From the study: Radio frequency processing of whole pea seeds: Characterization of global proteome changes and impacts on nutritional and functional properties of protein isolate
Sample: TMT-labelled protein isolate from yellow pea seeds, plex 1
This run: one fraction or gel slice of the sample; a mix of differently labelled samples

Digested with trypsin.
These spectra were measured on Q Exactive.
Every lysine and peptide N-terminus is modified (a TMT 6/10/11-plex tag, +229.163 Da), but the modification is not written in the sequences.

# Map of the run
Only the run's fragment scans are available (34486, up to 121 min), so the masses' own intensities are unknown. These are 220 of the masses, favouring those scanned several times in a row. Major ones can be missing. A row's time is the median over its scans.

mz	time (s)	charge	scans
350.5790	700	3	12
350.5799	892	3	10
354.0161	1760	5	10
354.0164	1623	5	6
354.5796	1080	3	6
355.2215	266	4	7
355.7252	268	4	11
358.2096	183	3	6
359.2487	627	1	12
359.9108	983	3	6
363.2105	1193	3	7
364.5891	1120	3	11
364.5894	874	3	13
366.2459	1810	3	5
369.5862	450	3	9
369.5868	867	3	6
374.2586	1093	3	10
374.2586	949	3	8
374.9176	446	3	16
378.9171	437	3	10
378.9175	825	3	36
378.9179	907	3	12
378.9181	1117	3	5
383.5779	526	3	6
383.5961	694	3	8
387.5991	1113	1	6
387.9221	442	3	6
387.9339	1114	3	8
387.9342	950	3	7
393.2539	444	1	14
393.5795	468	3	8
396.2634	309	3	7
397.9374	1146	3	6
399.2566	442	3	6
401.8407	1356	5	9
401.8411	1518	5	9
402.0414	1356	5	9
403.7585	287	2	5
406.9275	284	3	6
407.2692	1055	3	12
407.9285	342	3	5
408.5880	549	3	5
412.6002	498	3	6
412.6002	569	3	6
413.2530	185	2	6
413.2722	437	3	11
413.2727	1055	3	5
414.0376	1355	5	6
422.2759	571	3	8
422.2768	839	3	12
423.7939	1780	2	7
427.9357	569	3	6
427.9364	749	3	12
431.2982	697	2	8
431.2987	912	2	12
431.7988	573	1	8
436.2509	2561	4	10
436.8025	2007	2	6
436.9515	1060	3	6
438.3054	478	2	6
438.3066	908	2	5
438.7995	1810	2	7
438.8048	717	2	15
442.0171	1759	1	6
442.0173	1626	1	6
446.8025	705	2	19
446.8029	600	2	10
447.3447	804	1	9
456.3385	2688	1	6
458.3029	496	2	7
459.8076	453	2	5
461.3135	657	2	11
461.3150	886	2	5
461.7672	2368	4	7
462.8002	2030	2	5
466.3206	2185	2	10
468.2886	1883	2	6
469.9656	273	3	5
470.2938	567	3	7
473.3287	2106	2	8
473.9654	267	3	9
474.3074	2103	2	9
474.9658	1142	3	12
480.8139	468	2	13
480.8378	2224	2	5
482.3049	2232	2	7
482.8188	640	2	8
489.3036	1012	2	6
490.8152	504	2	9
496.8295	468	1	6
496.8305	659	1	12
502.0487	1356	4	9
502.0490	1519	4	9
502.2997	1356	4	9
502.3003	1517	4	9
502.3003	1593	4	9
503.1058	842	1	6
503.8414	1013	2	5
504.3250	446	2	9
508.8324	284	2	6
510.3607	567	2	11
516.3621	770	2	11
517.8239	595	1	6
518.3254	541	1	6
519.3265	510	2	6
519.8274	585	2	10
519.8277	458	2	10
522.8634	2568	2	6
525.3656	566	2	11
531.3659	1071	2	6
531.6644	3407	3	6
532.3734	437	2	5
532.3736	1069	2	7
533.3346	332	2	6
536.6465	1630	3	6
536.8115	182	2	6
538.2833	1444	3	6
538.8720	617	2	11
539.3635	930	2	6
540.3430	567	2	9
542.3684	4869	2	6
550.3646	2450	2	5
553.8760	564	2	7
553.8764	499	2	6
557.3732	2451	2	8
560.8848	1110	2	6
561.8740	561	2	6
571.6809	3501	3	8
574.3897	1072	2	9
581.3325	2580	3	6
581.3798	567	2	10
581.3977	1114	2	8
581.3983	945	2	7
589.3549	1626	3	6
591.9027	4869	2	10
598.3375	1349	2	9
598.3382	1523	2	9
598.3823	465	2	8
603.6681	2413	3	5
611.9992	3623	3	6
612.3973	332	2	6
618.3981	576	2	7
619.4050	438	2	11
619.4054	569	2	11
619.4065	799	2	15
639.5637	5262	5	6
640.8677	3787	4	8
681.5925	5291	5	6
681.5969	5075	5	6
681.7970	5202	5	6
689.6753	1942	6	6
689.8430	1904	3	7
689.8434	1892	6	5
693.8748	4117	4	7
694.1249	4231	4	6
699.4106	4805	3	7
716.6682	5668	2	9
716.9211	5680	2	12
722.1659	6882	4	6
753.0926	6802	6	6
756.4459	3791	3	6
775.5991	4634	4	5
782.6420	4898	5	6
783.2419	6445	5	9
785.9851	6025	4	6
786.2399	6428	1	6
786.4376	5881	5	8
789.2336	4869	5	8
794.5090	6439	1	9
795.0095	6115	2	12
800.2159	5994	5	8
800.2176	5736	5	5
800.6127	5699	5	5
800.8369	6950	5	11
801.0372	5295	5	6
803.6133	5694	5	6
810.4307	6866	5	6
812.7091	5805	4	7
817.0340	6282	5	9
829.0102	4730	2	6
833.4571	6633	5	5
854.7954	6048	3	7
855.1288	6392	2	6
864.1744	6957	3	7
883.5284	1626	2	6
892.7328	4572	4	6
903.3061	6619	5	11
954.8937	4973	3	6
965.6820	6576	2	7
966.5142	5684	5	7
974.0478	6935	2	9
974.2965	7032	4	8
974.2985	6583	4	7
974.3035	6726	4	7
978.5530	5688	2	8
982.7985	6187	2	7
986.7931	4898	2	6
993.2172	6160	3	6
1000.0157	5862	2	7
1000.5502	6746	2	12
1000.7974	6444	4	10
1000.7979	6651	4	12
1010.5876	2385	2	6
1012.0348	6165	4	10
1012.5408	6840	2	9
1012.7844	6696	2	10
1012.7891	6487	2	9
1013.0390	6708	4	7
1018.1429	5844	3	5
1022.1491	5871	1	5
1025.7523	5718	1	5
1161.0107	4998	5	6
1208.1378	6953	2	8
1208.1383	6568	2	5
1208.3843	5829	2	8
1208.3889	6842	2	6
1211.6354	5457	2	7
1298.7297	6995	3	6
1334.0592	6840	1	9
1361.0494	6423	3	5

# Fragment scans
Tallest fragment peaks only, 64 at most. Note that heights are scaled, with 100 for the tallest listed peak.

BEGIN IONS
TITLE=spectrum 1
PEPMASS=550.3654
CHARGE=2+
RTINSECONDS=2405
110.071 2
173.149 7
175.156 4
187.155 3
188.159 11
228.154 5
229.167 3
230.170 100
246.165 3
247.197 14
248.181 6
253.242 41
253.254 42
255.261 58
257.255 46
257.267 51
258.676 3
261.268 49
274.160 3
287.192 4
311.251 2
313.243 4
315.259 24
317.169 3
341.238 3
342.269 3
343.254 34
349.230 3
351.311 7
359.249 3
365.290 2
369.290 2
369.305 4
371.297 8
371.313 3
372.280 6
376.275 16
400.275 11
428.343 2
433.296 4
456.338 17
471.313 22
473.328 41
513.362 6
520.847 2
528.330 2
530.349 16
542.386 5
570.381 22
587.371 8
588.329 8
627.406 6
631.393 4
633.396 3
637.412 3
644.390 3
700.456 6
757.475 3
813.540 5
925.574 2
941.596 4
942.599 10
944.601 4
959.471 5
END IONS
Candidates:
- LGPLGGK | 85%
Source protein: Copper ion binding protein (KIW84_042095, A0A9D4XBP5)
Peak labels:
- intact tag, 230.170
- a1+, 315.259
- b1+, 343.254
- y1-NH3+, 359.249
- a2+, 372.280
- y1+, 376.275
- b2+, 400.275
- y2+, 433.296
- y5+, 700.456
- y6+, 757.475

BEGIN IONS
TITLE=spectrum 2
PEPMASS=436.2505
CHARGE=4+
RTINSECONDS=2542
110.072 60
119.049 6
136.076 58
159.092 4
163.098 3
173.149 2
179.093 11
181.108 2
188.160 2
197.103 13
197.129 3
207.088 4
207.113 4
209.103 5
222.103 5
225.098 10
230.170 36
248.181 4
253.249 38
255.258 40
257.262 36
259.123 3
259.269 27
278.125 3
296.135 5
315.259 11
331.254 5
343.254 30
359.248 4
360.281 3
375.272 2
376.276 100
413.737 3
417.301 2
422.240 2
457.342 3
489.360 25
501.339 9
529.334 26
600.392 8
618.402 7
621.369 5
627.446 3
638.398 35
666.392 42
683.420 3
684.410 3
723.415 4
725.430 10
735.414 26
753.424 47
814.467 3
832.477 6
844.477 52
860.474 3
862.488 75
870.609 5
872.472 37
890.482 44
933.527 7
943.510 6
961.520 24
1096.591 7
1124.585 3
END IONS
Candidates:
- LWHSHAYEIK | 99%
Source protein: Oil body-associated protein 2A (KIW84_015179, A0A9D5BQ22)
Peak labels:
- imm(H), 110.072
- imm(Y), 136.076
- imm(W), 159.092
- HA-CO internal, 181.108
- HS-CO internal, 197.103
- HS-H2O internal, 207.088
- HA internal, 209.103
- HS internal, 225.098
- intact tag, 230.170
- SHA-H2O internal, 278.125
- SHA internal, 296.135
- a1+, 315.259
- b1+, 343.254
- y1-NH3+, 359.248
- y1+, 376.276
- y2+, 489.360
- a2+, 501.339
- b2+, 529.334
- y3-H2O+, 600.392
- y3+, 618.402
- a3+, 638.398
- b3+, 666.392
- a4+, 725.430
- b4-H2O+, 735.414
- b4+, 753.424
- a5+, 862.488
- b5-H2O+, 872.472
- b5+, 890.482
- a6+, 933.527
- b6-H2O+, 943.510
- b6+, 961.520
- a7+, 1096.591
- b7+, 1124.585

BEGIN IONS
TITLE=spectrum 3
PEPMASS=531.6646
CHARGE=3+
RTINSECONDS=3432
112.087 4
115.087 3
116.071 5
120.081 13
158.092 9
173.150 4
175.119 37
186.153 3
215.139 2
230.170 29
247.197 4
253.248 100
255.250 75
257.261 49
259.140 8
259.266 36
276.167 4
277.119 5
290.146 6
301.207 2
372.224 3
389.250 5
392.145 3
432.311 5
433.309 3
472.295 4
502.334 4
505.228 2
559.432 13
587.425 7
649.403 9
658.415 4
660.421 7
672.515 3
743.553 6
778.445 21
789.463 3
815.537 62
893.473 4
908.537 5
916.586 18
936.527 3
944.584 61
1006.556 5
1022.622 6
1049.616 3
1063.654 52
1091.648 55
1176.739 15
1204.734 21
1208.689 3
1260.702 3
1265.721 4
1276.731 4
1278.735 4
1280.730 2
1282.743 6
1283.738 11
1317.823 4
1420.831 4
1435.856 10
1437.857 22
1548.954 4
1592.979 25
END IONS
Candidates:
- KLDEFLLTR | 99%
Source protein: Translation elongation factor EF1B beta/delta subunit guanine nucleotide exchange domain-containing protein (KIW84_040318, A0A9D4X5T2)
Peak labels:
- imm(R-NH3), 112.087
- imm(F), 120.081
- y1-NH3+, 158.092
- y1+, 175.119
- intact tag, 230.170
- y2-NH3+, 259.140
- y2+, 276.167
- y3-NH3+, 372.224
- y3+, 389.250
- DEF internal, 392.145
- y4+, 502.334
- LDEF internal, 505.228
- a1+, 559.432
- b1+, 587.425
- y5+, 649.403
- a2+, 672.515
- y6+, 778.445
- b3+, 815.537
- y7+, 893.473
- a4+, 916.586
- b4+, 944.584
- y8+, 1006.556
- a5+, 1063.654
- b5+, 1091.648
- a6+, 1176.739
- b6+, 1204.734
- b7+, 1317.823
- prec+, 1592.979

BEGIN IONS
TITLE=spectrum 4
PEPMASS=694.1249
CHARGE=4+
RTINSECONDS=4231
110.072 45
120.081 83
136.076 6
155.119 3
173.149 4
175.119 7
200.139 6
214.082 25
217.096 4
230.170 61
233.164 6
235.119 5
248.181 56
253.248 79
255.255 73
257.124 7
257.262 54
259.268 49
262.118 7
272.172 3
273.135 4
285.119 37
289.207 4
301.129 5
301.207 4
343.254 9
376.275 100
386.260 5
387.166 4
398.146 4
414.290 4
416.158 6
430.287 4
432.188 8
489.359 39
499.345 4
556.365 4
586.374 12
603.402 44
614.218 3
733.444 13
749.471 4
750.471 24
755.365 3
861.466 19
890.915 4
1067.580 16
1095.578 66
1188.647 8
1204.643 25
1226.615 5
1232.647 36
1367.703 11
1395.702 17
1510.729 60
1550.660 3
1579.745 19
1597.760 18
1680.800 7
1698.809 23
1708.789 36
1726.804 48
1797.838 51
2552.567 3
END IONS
Candidates:
- ANAFLS[+27.9949]PHHYDSEAILFNIK | 80%
Source protein: p54 protein (p54, O49927), if the peptide is right
Peak labels:
- imm(H), 110.072
- imm(F), 120.081
- imm(Y), 136.076
- intact tag, 230.170
- PH internal, 235.119
- FN internal, 262.118
- HY-CO internal, 273.135
- HY internal, 301.129
- b1+, 301.207
- y1+, 376.275
- HYD internal, 416.158
- y2+, 489.359
- y3-NH3+, 586.374
- y3+, 603.402
- y4-NH3+, 733.444
- y4+, 750.471
- b6+, 861.466
- b14-NH3++, 890.915
- a8+, 1067.580
- b8+, 1095.578
- a9+, 1204.643
- b9+, 1232.647
- a10+, 1367.703
- b10+, 1395.702
- b11+, 1510.729
- b12-H2O+, 1579.745
- b12+, 1597.760
- a13+, 1698.809
- b13-H2O+, 1708.789
- b13+, 1726.804
- b14+, 1797.838

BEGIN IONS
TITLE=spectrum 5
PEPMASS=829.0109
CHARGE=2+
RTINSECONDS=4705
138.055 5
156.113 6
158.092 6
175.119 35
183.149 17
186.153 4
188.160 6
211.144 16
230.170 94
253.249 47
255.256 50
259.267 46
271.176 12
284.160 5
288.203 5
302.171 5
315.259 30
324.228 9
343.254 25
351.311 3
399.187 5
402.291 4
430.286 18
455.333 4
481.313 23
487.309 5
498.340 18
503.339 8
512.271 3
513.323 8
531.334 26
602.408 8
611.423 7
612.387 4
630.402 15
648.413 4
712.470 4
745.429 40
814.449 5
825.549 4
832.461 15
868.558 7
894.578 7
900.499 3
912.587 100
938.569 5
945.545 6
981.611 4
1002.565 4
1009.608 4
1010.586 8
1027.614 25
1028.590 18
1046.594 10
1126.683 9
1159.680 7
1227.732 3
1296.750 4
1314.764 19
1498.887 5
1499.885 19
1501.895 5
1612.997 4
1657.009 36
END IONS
Candidates:
- ISTVN[+0.9840]SLTLPILR | 99%
Source protein: Cupin type-1 domain-containing protein (KIW84_063801, A0A9D4W9W0)
Peak labels:
- y1-NH3+, 158.092
- y1+, 175.119
- LP-CO internal, 183.149
- LP internal, 211.144
- intact tag, 230.170
- y2-NH3+, 271.176
- SLT-H2O internal, 284.160
- y2+, 288.203
- SLT internal, 302.171
- a1+, 315.259
- LPI internal, 324.228
- b1+, 343.254
- a2+, 402.291
- b2+, 430.286
- y4-NH3+, 481.313
- y4+, 498.340
- a3+, 503.339
- b3-H2O+, 513.323
- b3+, 531.334
- a4+, 602.408
- y5+, 611.423
- b4-H2O+, 612.387
- b4+, 630.402
- y6+, 712.470
- b5+, 745.429
- b6-H2O+, 814.449
- y7+, 825.549
- b6+, 832.461
- y8-H2O+, 894.578
- y8+, 912.587
- b7+, 945.545
- y9-H2O+, 1009.608
- y9-NH3+, 1010.586
- y9+, 1027.614
- b8-H2O+, 1028.590
- b8+, 1046.594
- y10+, 1126.683
- b9+, 1159.680
- y11+, 1227.732
- y12-H2O+, 1296.750
- y12+, 1314.764
- prec+, 1657.009

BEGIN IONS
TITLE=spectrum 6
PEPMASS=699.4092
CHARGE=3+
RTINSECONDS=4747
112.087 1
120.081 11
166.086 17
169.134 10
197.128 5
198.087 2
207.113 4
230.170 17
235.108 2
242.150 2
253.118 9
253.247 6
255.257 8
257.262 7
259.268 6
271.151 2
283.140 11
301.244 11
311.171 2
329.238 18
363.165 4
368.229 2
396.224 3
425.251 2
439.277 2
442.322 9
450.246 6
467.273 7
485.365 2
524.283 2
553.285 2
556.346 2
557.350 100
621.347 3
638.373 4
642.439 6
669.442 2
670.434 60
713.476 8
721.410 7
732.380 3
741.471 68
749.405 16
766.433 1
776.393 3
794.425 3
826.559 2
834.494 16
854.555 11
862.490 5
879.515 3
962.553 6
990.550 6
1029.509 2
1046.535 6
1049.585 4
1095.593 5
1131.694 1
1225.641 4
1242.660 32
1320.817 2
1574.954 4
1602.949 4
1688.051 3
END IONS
Candidates:
- VLDLAIPVNRPGQLQSF | 50%
- VLDLAIPVNRPGQIQSF | 50%
The sequence fits with Ile and with Leu.
Source protein: Vicilin (P13918)
Peak labels, assuming the first:
- imm(R-NH3), 112.087
- imm(F), 120.081
- y1+, 166.086
- PV-CO internal, 169.134
- PV internal, 197.128
- intact tag, 230.170
- y2-H2O+, 235.108
- QL internal, 242.150
- y2+, 253.118
- NR internal, 271.151
- PGQ internal, 283.140
- a1+, 301.244
- PVN internal, 311.171
- b1+, 329.238
- y3-H2O+, 363.165
- PGQL internal, 396.224
- b2+, 442.322
- PVNR internal, 467.273
- PGQLQ internal, 524.283
- b3+, 557.350
- PVNRPG internal, 621.347
- a4+, 642.439
- b4+, 670.434
- a5+, 713.476
- b5+, 741.471
- y7+, 776.393
- a6+, 826.559
- b6+, 854.555
- y9-NH3+, 1029.509
- y9+, 1046.535
- y11-NH3+, 1225.641
- y11+, 1242.660
- b10+, 1320.817
- a13+, 1574.954
- b13+, 1602.949

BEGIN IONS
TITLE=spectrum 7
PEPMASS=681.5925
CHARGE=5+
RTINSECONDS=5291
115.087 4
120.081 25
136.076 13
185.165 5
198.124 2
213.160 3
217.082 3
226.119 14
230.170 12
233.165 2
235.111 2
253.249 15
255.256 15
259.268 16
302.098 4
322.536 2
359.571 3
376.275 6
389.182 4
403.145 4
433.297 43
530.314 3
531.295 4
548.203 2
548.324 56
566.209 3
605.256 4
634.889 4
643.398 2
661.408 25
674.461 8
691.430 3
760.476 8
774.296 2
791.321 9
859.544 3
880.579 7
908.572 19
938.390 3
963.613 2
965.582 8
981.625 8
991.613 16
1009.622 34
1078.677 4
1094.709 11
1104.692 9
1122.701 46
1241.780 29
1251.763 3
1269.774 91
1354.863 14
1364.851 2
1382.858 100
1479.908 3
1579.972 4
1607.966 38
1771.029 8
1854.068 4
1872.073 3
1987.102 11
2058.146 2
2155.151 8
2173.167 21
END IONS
Candidates:
- SKPHTLFLPQYTDADFILVVLNGK | 90%
Source protein: Vicilin 47k (vc-2, D3VNE2)
Peak labels:
- imm(F), 120.081
- imm(Y), 136.076
- LV-CO internal, 185.165
- PQ-CO internal, 198.124
- LV internal, 213.160
- TD internal, 217.082
- PQ internal, 226.119
- intact tag, 230.170
- DAD internal, 302.098
- y1+, 376.275
- PQY internal, 389.182
- TDAD internal, 403.145
- y2+, 433.297
- y3-NH3+, 530.314
- PQYTD internal, 605.256
- y4-NH3+, 643.398
- b2+, 674.461
- a4+, 880.579
- b4+, 908.572
- a5+, 981.625
- b5-H2O+, 991.613
- b5+, 1009.622
- a6+, 1094.709
- b6-H2O+, 1104.692
- b6+, 1122.701
- a7+, 1241.780
- b7-H2O+, 1251.763
- b7+, 1269.774
- a8+, 1354.863
- b8-H2O+, 1364.851
- b8+, 1382.858
- b9+, 1479.908
- a10+, 1579.972
- b10+, 1607.966
- b11+, 1771.029
- b12-H2O+, 1854.068
- b12+, 1872.073
- b13+, 1987.102
- b14+, 2058.146
- b15-H2O+, 2155.151
- b15+, 2173.167

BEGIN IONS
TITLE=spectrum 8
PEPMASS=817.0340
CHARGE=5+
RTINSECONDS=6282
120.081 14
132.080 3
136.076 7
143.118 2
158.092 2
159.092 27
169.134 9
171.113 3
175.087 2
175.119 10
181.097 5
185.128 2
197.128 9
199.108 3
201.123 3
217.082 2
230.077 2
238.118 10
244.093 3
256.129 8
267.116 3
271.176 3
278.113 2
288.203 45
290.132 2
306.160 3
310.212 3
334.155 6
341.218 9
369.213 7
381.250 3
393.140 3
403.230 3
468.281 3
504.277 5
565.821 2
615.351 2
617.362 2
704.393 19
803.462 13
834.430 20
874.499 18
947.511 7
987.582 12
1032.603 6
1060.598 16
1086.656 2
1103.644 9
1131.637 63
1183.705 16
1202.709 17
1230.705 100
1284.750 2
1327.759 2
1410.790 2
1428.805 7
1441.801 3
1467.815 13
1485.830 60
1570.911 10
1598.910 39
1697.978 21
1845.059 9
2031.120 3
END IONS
Candidates:
- FREGDIIAVPTGIVFWMYNDQDTPVIAVSLTDIR | 99%
Source protein: Legumin A2 (LEGA2, P15838) (or a close relative)
Peak labels:
- imm(F), 120.081
- imm(Y), 136.076
- AV-CO internal, 143.118
- y1-NH3+, 158.092
- imm(W), 159.092
- VP-CO internal, 169.134
- AV internal, 171.113
- y1+, 175.119
- PT-H2O internal, 181.097
- IA internal, 185.128
- VP internal, 197.128
- PT internal, 199.108
- SL internal, 201.123
- DT internal, 217.082
- ND internal, 230.077
- PTG-H2O internal, 238.118
- DQ internal, 244.093
- PTG internal, 256.129
- y2-NH3+, 271.176
- YN internal, 278.113
- y2+, 288.203
- FW-CO internal, 306.160
- PVI internal, 310.212
- FW internal, 334.155
- AVPT internal, 369.213
- IAVP internal, 381.250
- YND internal, 393.140
- y3+, 403.230
- PTGIV internal, 468.281
- y4+, 504.277
- PTGIVF internal, 615.351
- y5+, 617.362
- y6+, 704.393
- y7+, 803.462
- b5+, 834.430
- y8+, 874.499
- b6+, 947.511
- y9+, 987.582
- a7+, 1032.603
- b7+, 1060.598
- y10+, 1086.656
- a8+, 1103.644
- b8+, 1131.637
- y11+, 1183.705
- a9+, 1202.709
- b9+, 1230.705
- y12+, 1284.750
- b10+, 1327.759
- b11-H2O+, 1410.790
- b11+, 1428.805
- b12-H2O+, 1467.815
- b12+, 1485.830
- a13+, 1570.911
- b13+, 1598.910
- b14+, 1697.978
- b15+, 1845.059
- b16+, 2031.120

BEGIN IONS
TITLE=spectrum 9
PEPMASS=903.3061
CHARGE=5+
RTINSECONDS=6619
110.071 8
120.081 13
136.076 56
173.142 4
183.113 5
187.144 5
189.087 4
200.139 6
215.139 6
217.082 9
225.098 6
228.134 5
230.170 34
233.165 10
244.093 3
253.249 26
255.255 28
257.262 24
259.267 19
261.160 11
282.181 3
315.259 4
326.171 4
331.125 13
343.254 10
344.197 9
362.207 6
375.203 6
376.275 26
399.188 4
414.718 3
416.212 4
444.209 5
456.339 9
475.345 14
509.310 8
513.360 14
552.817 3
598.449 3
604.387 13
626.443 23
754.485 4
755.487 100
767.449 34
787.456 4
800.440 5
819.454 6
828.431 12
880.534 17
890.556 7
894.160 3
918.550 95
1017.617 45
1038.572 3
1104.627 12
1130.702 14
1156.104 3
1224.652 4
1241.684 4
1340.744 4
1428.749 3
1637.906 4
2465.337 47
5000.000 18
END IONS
Candidates:
- LIGLEYVISENLFLTLPDEEKPLWHSHLYEVK | 99%
Source protein: Oil body-associated protein 1A (KIW84_052913, A0A9D4WRN6)
Peak labels:
- imm(H), 110.071
- imm(F), 120.081
- imm(Y), 136.076
- LT-CO internal, 187.144
- SE-CO internal, 189.087
- NL-CO internal, 200.139
- LT internal, 215.139
- SE internal, 217.082
- HS internal, 225.098
- NL internal, 228.134
- intact tag, 230.170
- LF-CO internal, 233.165
- EN internal, 244.093
- LF internal, 261.160
- a1+, 315.259
- LPD internal, 326.171
- SEN internal, 331.125
- b1+, 343.254
- FLT-H2O internal, 344.197
- FLT internal, 362.207
- NLF internal, 375.203
- y1+, 376.275
- ISEN internal, 444.209
- b2+, 456.339
- y2+, 475.345
- b3+, 513.360
- y7++, 552.817
- a4+, 598.449
- y3+, 604.387
- b4+, 626.443
- KPLW internal, 754.485
- b5+, 755.487
- y4+, 767.449
- y11++, 819.454
- PDEEK internal, 828.431
- y5+, 880.534
- a6+, 890.556
- b6+, 918.550
- b7+, 1017.617
- y7+, 1104.627
- b8+, 1130.702
- y8-NH3+, 1224.652
- y8+, 1241.684
- y11+, 1637.906
- y16+, 2465.337

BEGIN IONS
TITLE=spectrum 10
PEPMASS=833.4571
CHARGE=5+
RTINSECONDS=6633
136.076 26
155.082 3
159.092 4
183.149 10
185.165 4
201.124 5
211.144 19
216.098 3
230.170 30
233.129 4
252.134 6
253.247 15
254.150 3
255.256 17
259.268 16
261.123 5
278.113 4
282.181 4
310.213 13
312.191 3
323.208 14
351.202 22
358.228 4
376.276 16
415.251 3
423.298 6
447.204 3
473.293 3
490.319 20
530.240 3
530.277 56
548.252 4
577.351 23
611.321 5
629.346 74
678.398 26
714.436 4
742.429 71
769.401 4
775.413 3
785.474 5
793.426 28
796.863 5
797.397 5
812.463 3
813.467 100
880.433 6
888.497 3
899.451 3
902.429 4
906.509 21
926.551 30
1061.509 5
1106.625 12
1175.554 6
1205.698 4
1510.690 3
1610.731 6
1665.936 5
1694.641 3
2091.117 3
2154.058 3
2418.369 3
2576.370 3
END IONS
Candidates:
- QGDVIAIPPGVPYWTYNYGNTPLVIVSLLDTSNK | 40%
Peak labels:
- imm(Y), 136.076
- PG internal, 155.082
- imm(W), 159.092
- IP-CO internal, 183.149
- SL internal, 201.124
- IP internal, 211.144
- NT internal, 216.098
- intact tag, 230.170
- PY-CO internal, 233.129
- PPG internal, 252.134
- PGV internal, 254.150
- PY internal, 261.123
- YN internal, 278.113
- AIP internal, 282.181
- PLV internal, 310.213
- TPL internal, 312.191
- PPGV internal, 351.202
- b1+, 358.228
- y1+, 376.276
- b2+, 415.251
- PLVI internal, 423.298
- PYW internal, 447.204
- y2-NH3+, 473.293
- y2+, 490.319
- b3+, 530.277
- PYWT internal, 548.252
- y3+, 577.351
- PPGVPY internal, 611.321
- b4+, 629.346
- y4+, 678.398
- a5+, 714.436
- b5+, 742.429
- y5-H2O+, 775.413
- a6+, 785.474
- y5+, 793.426
- b6+, 813.467
- y6-H2O+, 888.497
- y6+, 906.509
- b7+, 926.551
- y8+, 1106.625
- y9+, 1205.698

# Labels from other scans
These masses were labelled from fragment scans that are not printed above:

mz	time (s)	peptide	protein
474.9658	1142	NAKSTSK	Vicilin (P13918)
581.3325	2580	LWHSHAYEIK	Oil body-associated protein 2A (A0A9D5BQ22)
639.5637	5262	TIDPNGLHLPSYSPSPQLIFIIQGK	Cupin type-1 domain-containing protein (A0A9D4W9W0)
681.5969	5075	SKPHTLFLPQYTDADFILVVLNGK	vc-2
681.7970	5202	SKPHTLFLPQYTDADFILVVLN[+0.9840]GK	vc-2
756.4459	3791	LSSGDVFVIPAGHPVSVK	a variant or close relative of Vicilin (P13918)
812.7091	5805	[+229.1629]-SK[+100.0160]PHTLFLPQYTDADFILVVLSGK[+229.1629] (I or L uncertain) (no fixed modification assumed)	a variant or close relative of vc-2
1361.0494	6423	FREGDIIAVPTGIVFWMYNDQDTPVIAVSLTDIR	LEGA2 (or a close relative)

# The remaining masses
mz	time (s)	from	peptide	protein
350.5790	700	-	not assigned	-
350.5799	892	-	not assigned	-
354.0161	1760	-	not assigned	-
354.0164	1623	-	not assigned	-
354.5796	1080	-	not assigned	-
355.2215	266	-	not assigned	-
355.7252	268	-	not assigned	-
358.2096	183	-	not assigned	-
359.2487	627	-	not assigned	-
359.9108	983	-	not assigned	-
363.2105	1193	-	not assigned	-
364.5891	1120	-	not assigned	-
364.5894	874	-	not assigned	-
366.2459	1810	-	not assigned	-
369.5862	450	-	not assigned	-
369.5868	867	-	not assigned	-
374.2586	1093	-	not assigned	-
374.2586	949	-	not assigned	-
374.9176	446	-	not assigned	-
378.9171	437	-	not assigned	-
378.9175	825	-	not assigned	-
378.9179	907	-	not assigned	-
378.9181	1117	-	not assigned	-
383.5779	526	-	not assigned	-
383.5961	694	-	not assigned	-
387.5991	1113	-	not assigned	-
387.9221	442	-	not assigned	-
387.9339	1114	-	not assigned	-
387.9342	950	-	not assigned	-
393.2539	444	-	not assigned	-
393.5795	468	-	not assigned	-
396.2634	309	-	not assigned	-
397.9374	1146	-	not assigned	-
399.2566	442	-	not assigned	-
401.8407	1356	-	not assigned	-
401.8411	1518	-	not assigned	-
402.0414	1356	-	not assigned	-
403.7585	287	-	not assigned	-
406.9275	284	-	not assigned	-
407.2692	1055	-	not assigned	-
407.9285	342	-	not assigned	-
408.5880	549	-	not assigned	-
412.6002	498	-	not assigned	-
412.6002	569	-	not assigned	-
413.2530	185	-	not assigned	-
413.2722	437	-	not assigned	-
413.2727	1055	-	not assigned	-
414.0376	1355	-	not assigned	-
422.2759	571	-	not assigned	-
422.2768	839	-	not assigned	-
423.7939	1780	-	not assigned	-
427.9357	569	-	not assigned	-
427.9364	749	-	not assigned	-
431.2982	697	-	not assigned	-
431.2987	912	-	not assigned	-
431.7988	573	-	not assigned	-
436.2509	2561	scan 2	LWHSHAYEIK	Oil body-associated protein 2A (A0A9D5BQ22)
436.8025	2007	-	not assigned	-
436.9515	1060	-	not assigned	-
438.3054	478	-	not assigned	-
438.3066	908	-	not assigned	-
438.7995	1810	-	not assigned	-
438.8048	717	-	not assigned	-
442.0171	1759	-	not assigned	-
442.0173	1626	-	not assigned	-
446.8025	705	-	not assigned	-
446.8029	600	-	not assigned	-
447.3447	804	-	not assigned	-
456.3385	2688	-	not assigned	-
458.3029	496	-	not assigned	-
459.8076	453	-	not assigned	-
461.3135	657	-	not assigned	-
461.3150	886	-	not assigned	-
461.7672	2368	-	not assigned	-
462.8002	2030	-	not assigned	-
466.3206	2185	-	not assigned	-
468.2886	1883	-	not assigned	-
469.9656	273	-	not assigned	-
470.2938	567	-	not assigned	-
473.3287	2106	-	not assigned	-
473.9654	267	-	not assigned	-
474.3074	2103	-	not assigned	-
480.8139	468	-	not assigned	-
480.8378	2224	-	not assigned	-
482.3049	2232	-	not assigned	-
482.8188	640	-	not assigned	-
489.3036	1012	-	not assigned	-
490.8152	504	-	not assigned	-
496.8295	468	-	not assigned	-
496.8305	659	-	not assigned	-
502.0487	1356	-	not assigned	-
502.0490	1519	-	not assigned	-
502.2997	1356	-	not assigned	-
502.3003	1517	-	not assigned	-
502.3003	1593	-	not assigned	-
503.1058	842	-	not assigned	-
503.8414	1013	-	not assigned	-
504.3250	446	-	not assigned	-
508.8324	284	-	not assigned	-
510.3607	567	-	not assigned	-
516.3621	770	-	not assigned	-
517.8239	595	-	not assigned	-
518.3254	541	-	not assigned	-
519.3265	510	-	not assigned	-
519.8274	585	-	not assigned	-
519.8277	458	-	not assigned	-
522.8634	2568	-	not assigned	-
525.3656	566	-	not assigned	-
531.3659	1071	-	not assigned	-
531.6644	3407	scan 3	KLDEFLLTR	Translation elongation factor EF1B beta/delta subunit guanine nucleotide exchange domain-containing protein (A0A9D4X5T2)
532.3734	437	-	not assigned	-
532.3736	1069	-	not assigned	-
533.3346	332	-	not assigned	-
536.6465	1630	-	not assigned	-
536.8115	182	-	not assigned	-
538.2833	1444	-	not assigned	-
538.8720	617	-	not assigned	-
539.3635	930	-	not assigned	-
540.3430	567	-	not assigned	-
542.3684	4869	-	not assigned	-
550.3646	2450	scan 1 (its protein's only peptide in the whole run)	LGPLGGK	Copper ion binding protein (A0A9D4XBP5) (rests on one peptide)
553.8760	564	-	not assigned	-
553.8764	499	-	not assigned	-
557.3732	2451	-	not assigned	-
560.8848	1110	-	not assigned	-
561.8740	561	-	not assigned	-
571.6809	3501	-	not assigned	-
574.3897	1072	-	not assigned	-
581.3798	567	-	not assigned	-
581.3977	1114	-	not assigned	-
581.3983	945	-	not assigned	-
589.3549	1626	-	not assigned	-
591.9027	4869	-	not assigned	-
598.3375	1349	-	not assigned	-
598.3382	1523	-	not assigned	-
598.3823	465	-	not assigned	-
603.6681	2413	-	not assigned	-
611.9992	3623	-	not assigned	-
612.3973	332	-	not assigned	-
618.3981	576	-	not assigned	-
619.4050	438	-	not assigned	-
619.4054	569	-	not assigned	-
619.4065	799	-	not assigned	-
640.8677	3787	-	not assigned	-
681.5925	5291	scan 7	SKPHTLFLPQYTDADFILVVLNGK	vc-2
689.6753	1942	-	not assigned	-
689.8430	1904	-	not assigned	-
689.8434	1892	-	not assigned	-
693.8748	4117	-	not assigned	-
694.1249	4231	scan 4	ANAFLS[+27.9949]PHHYDSEAILFNIK (uncertain)	p54, if the peptide is right
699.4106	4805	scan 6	VLDLAIPVNRPGQLQSF (I or L uncertain)	Vicilin (P13918)
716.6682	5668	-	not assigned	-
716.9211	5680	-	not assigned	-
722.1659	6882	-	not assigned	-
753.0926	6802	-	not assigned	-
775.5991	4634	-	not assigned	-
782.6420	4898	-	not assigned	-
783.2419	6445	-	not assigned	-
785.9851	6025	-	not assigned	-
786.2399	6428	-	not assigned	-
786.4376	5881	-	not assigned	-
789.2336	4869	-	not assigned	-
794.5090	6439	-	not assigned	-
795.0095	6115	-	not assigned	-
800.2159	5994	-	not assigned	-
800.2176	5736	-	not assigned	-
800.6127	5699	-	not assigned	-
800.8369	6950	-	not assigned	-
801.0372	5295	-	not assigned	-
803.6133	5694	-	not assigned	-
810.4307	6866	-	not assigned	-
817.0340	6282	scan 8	FREGDIIAVPTGIVFWMYNDQDTPVIAVSLTDIR	LEGA2 (or a close relative)
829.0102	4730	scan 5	ISTVN[+0.9840]SLTLPILR	Cupin type-1 domain-containing protein (A0A9D4W9W0)
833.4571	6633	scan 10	QGDVIAIPPGVPYWTYNYGNTPLVIVSLLDTSNK (only a guess)	-
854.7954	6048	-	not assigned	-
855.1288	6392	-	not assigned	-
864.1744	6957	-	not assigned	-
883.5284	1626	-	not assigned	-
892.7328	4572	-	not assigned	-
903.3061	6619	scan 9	LIGLEYVISENLFLTLPDEEKPLWHSHLYEVK	Oil body-associated protein 1A (A0A9D4WRN6)
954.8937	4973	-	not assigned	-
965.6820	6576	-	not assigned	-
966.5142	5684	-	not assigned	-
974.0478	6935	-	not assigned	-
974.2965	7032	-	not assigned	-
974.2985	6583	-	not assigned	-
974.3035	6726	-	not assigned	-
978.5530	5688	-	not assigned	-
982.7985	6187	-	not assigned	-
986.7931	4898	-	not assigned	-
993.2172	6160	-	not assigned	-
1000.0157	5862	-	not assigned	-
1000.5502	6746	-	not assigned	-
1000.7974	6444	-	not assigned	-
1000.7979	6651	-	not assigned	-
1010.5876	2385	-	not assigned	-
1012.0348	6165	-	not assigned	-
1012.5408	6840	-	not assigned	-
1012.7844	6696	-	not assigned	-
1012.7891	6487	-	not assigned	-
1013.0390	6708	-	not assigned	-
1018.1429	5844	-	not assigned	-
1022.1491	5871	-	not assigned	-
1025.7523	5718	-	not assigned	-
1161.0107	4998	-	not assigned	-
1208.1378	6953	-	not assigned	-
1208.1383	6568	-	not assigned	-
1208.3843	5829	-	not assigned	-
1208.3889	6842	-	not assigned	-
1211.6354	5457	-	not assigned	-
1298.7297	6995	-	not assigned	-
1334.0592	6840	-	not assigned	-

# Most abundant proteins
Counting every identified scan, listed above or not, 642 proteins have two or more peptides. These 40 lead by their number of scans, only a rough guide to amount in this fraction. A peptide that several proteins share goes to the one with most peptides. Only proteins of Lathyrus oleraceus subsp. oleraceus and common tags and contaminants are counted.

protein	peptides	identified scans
Vicilin 47k (vc-2, D3VNE2)	67	275
Convicilin (cvc, Q9M3X6)	64	269
Vicilin (P13918)	82	234
Legumin A2 (LEGA2, P15838)	35	155
Cupin type-1 domain-containing protein (KIW84_050650, A0A9D5AEW2)	39	148
Cupin type-1 domain-containing protein (KIW84_063801, A0A9D4W9W0)	24	145
Legumin J (LEGJ, P05692)	37	122
p54 protein (p54, O49927)	31	107
Cupin type-1 domain-containing protein (KIW84_032049, A0A9D4XTC5)	35	93
Albumin-2 (P08688)	28	88
Cupin type-1 domain-containing protein (KIW84_061704, A0A9D4W4Y0)	9	68
Seed linoleate 9S-lipoxygenase-3 (LOX1.3, P09918)	31	66
Seed linoleate 9S-lipoxygenase-2 (LOX1.2, P14856)	24	50
Seed biotin-containing protein SBP65 (SBP65, Q41060)	10	47
Elongation factor 1-alpha (KIW84_012118, A0A9D5BGT4)	20	46
NADPH-dependent aldehyde reductase 1 (KIW84_040221, A0A9D4X4R2)	9	44
Cupin type-1 domain-containing protein (KIW84_024656, A0A9D5BCZ9)	22	41
Heat shock protein hsp70 (hsp70, Q40980)	17	38
Alcohol dehydrogenase 1 (P12886)	15	33
dihydropyrimidinase (KIW84_020585, A0A9D4Y6S0)	14	33
Cupin type-1 domain-containing protein (KIW84_056028, A0A9D4X1R0)	13	32
Lectin (LECA, P02867)	9	31
Seed biotin-containing protein SBP65 (KIW84_057599, A0A9D4X1H4)	3	31
Convicilin (CVCA, P13915)	13	30
Pre-tRNA nuclear export protein (KIW84_061329, A0A9D4W256)	11	30
Luminal-binding protein 4 (KIW84_070671, A0A9D4ZUR5)	10	29
Aminopeptidase (KIW84_051242, A0A9D4WJM1)	17	28
Glyceraldehyde-3-phosphate dehydrogenase, cytosolic (GAPC1, P34922)	16	26
Protein disulfide-isomerase (KIW84_052612, A0A9D4WP68)	14	26
Triose-phosphate isomerase (KIW84_057850, A0A9D5ANH2)	9	26
SHSP domain-containing protein (KIW84_072971, A0A9D4VPL3)	13	24
thioredoxin-dependent peroxiredoxin (KIW84_072235, A0A9D4ZWX1)	12	23
Phosphoglycerate kinase (KIW84_010284, A0A9D5BBA5)	14	22
Probable UDP-arabinopyranose mutase 1 (UPTG, O04300)	10	22
Oil body-associated protein 1A (KIW84_052913, A0A9D4WRN6)	5	22
60S ribosomal protein L3 (KIW84_065169, A0A9D4WFY5)	13	21
Poly [ADP-ribose] polymerase (KIW84_074439, A0A9D4VTX5)	12	20
Trypsin (P00761, Sus scrofa), a common contaminant	7	20
Aconitate hydratase (KIW84_024425, A0A9D4YK54)	11	19
5-methyltetrahydropteroyltriglutamate--homocysteine S-methyltransferase (KIW84_032937, A0A068LJH6)	11	18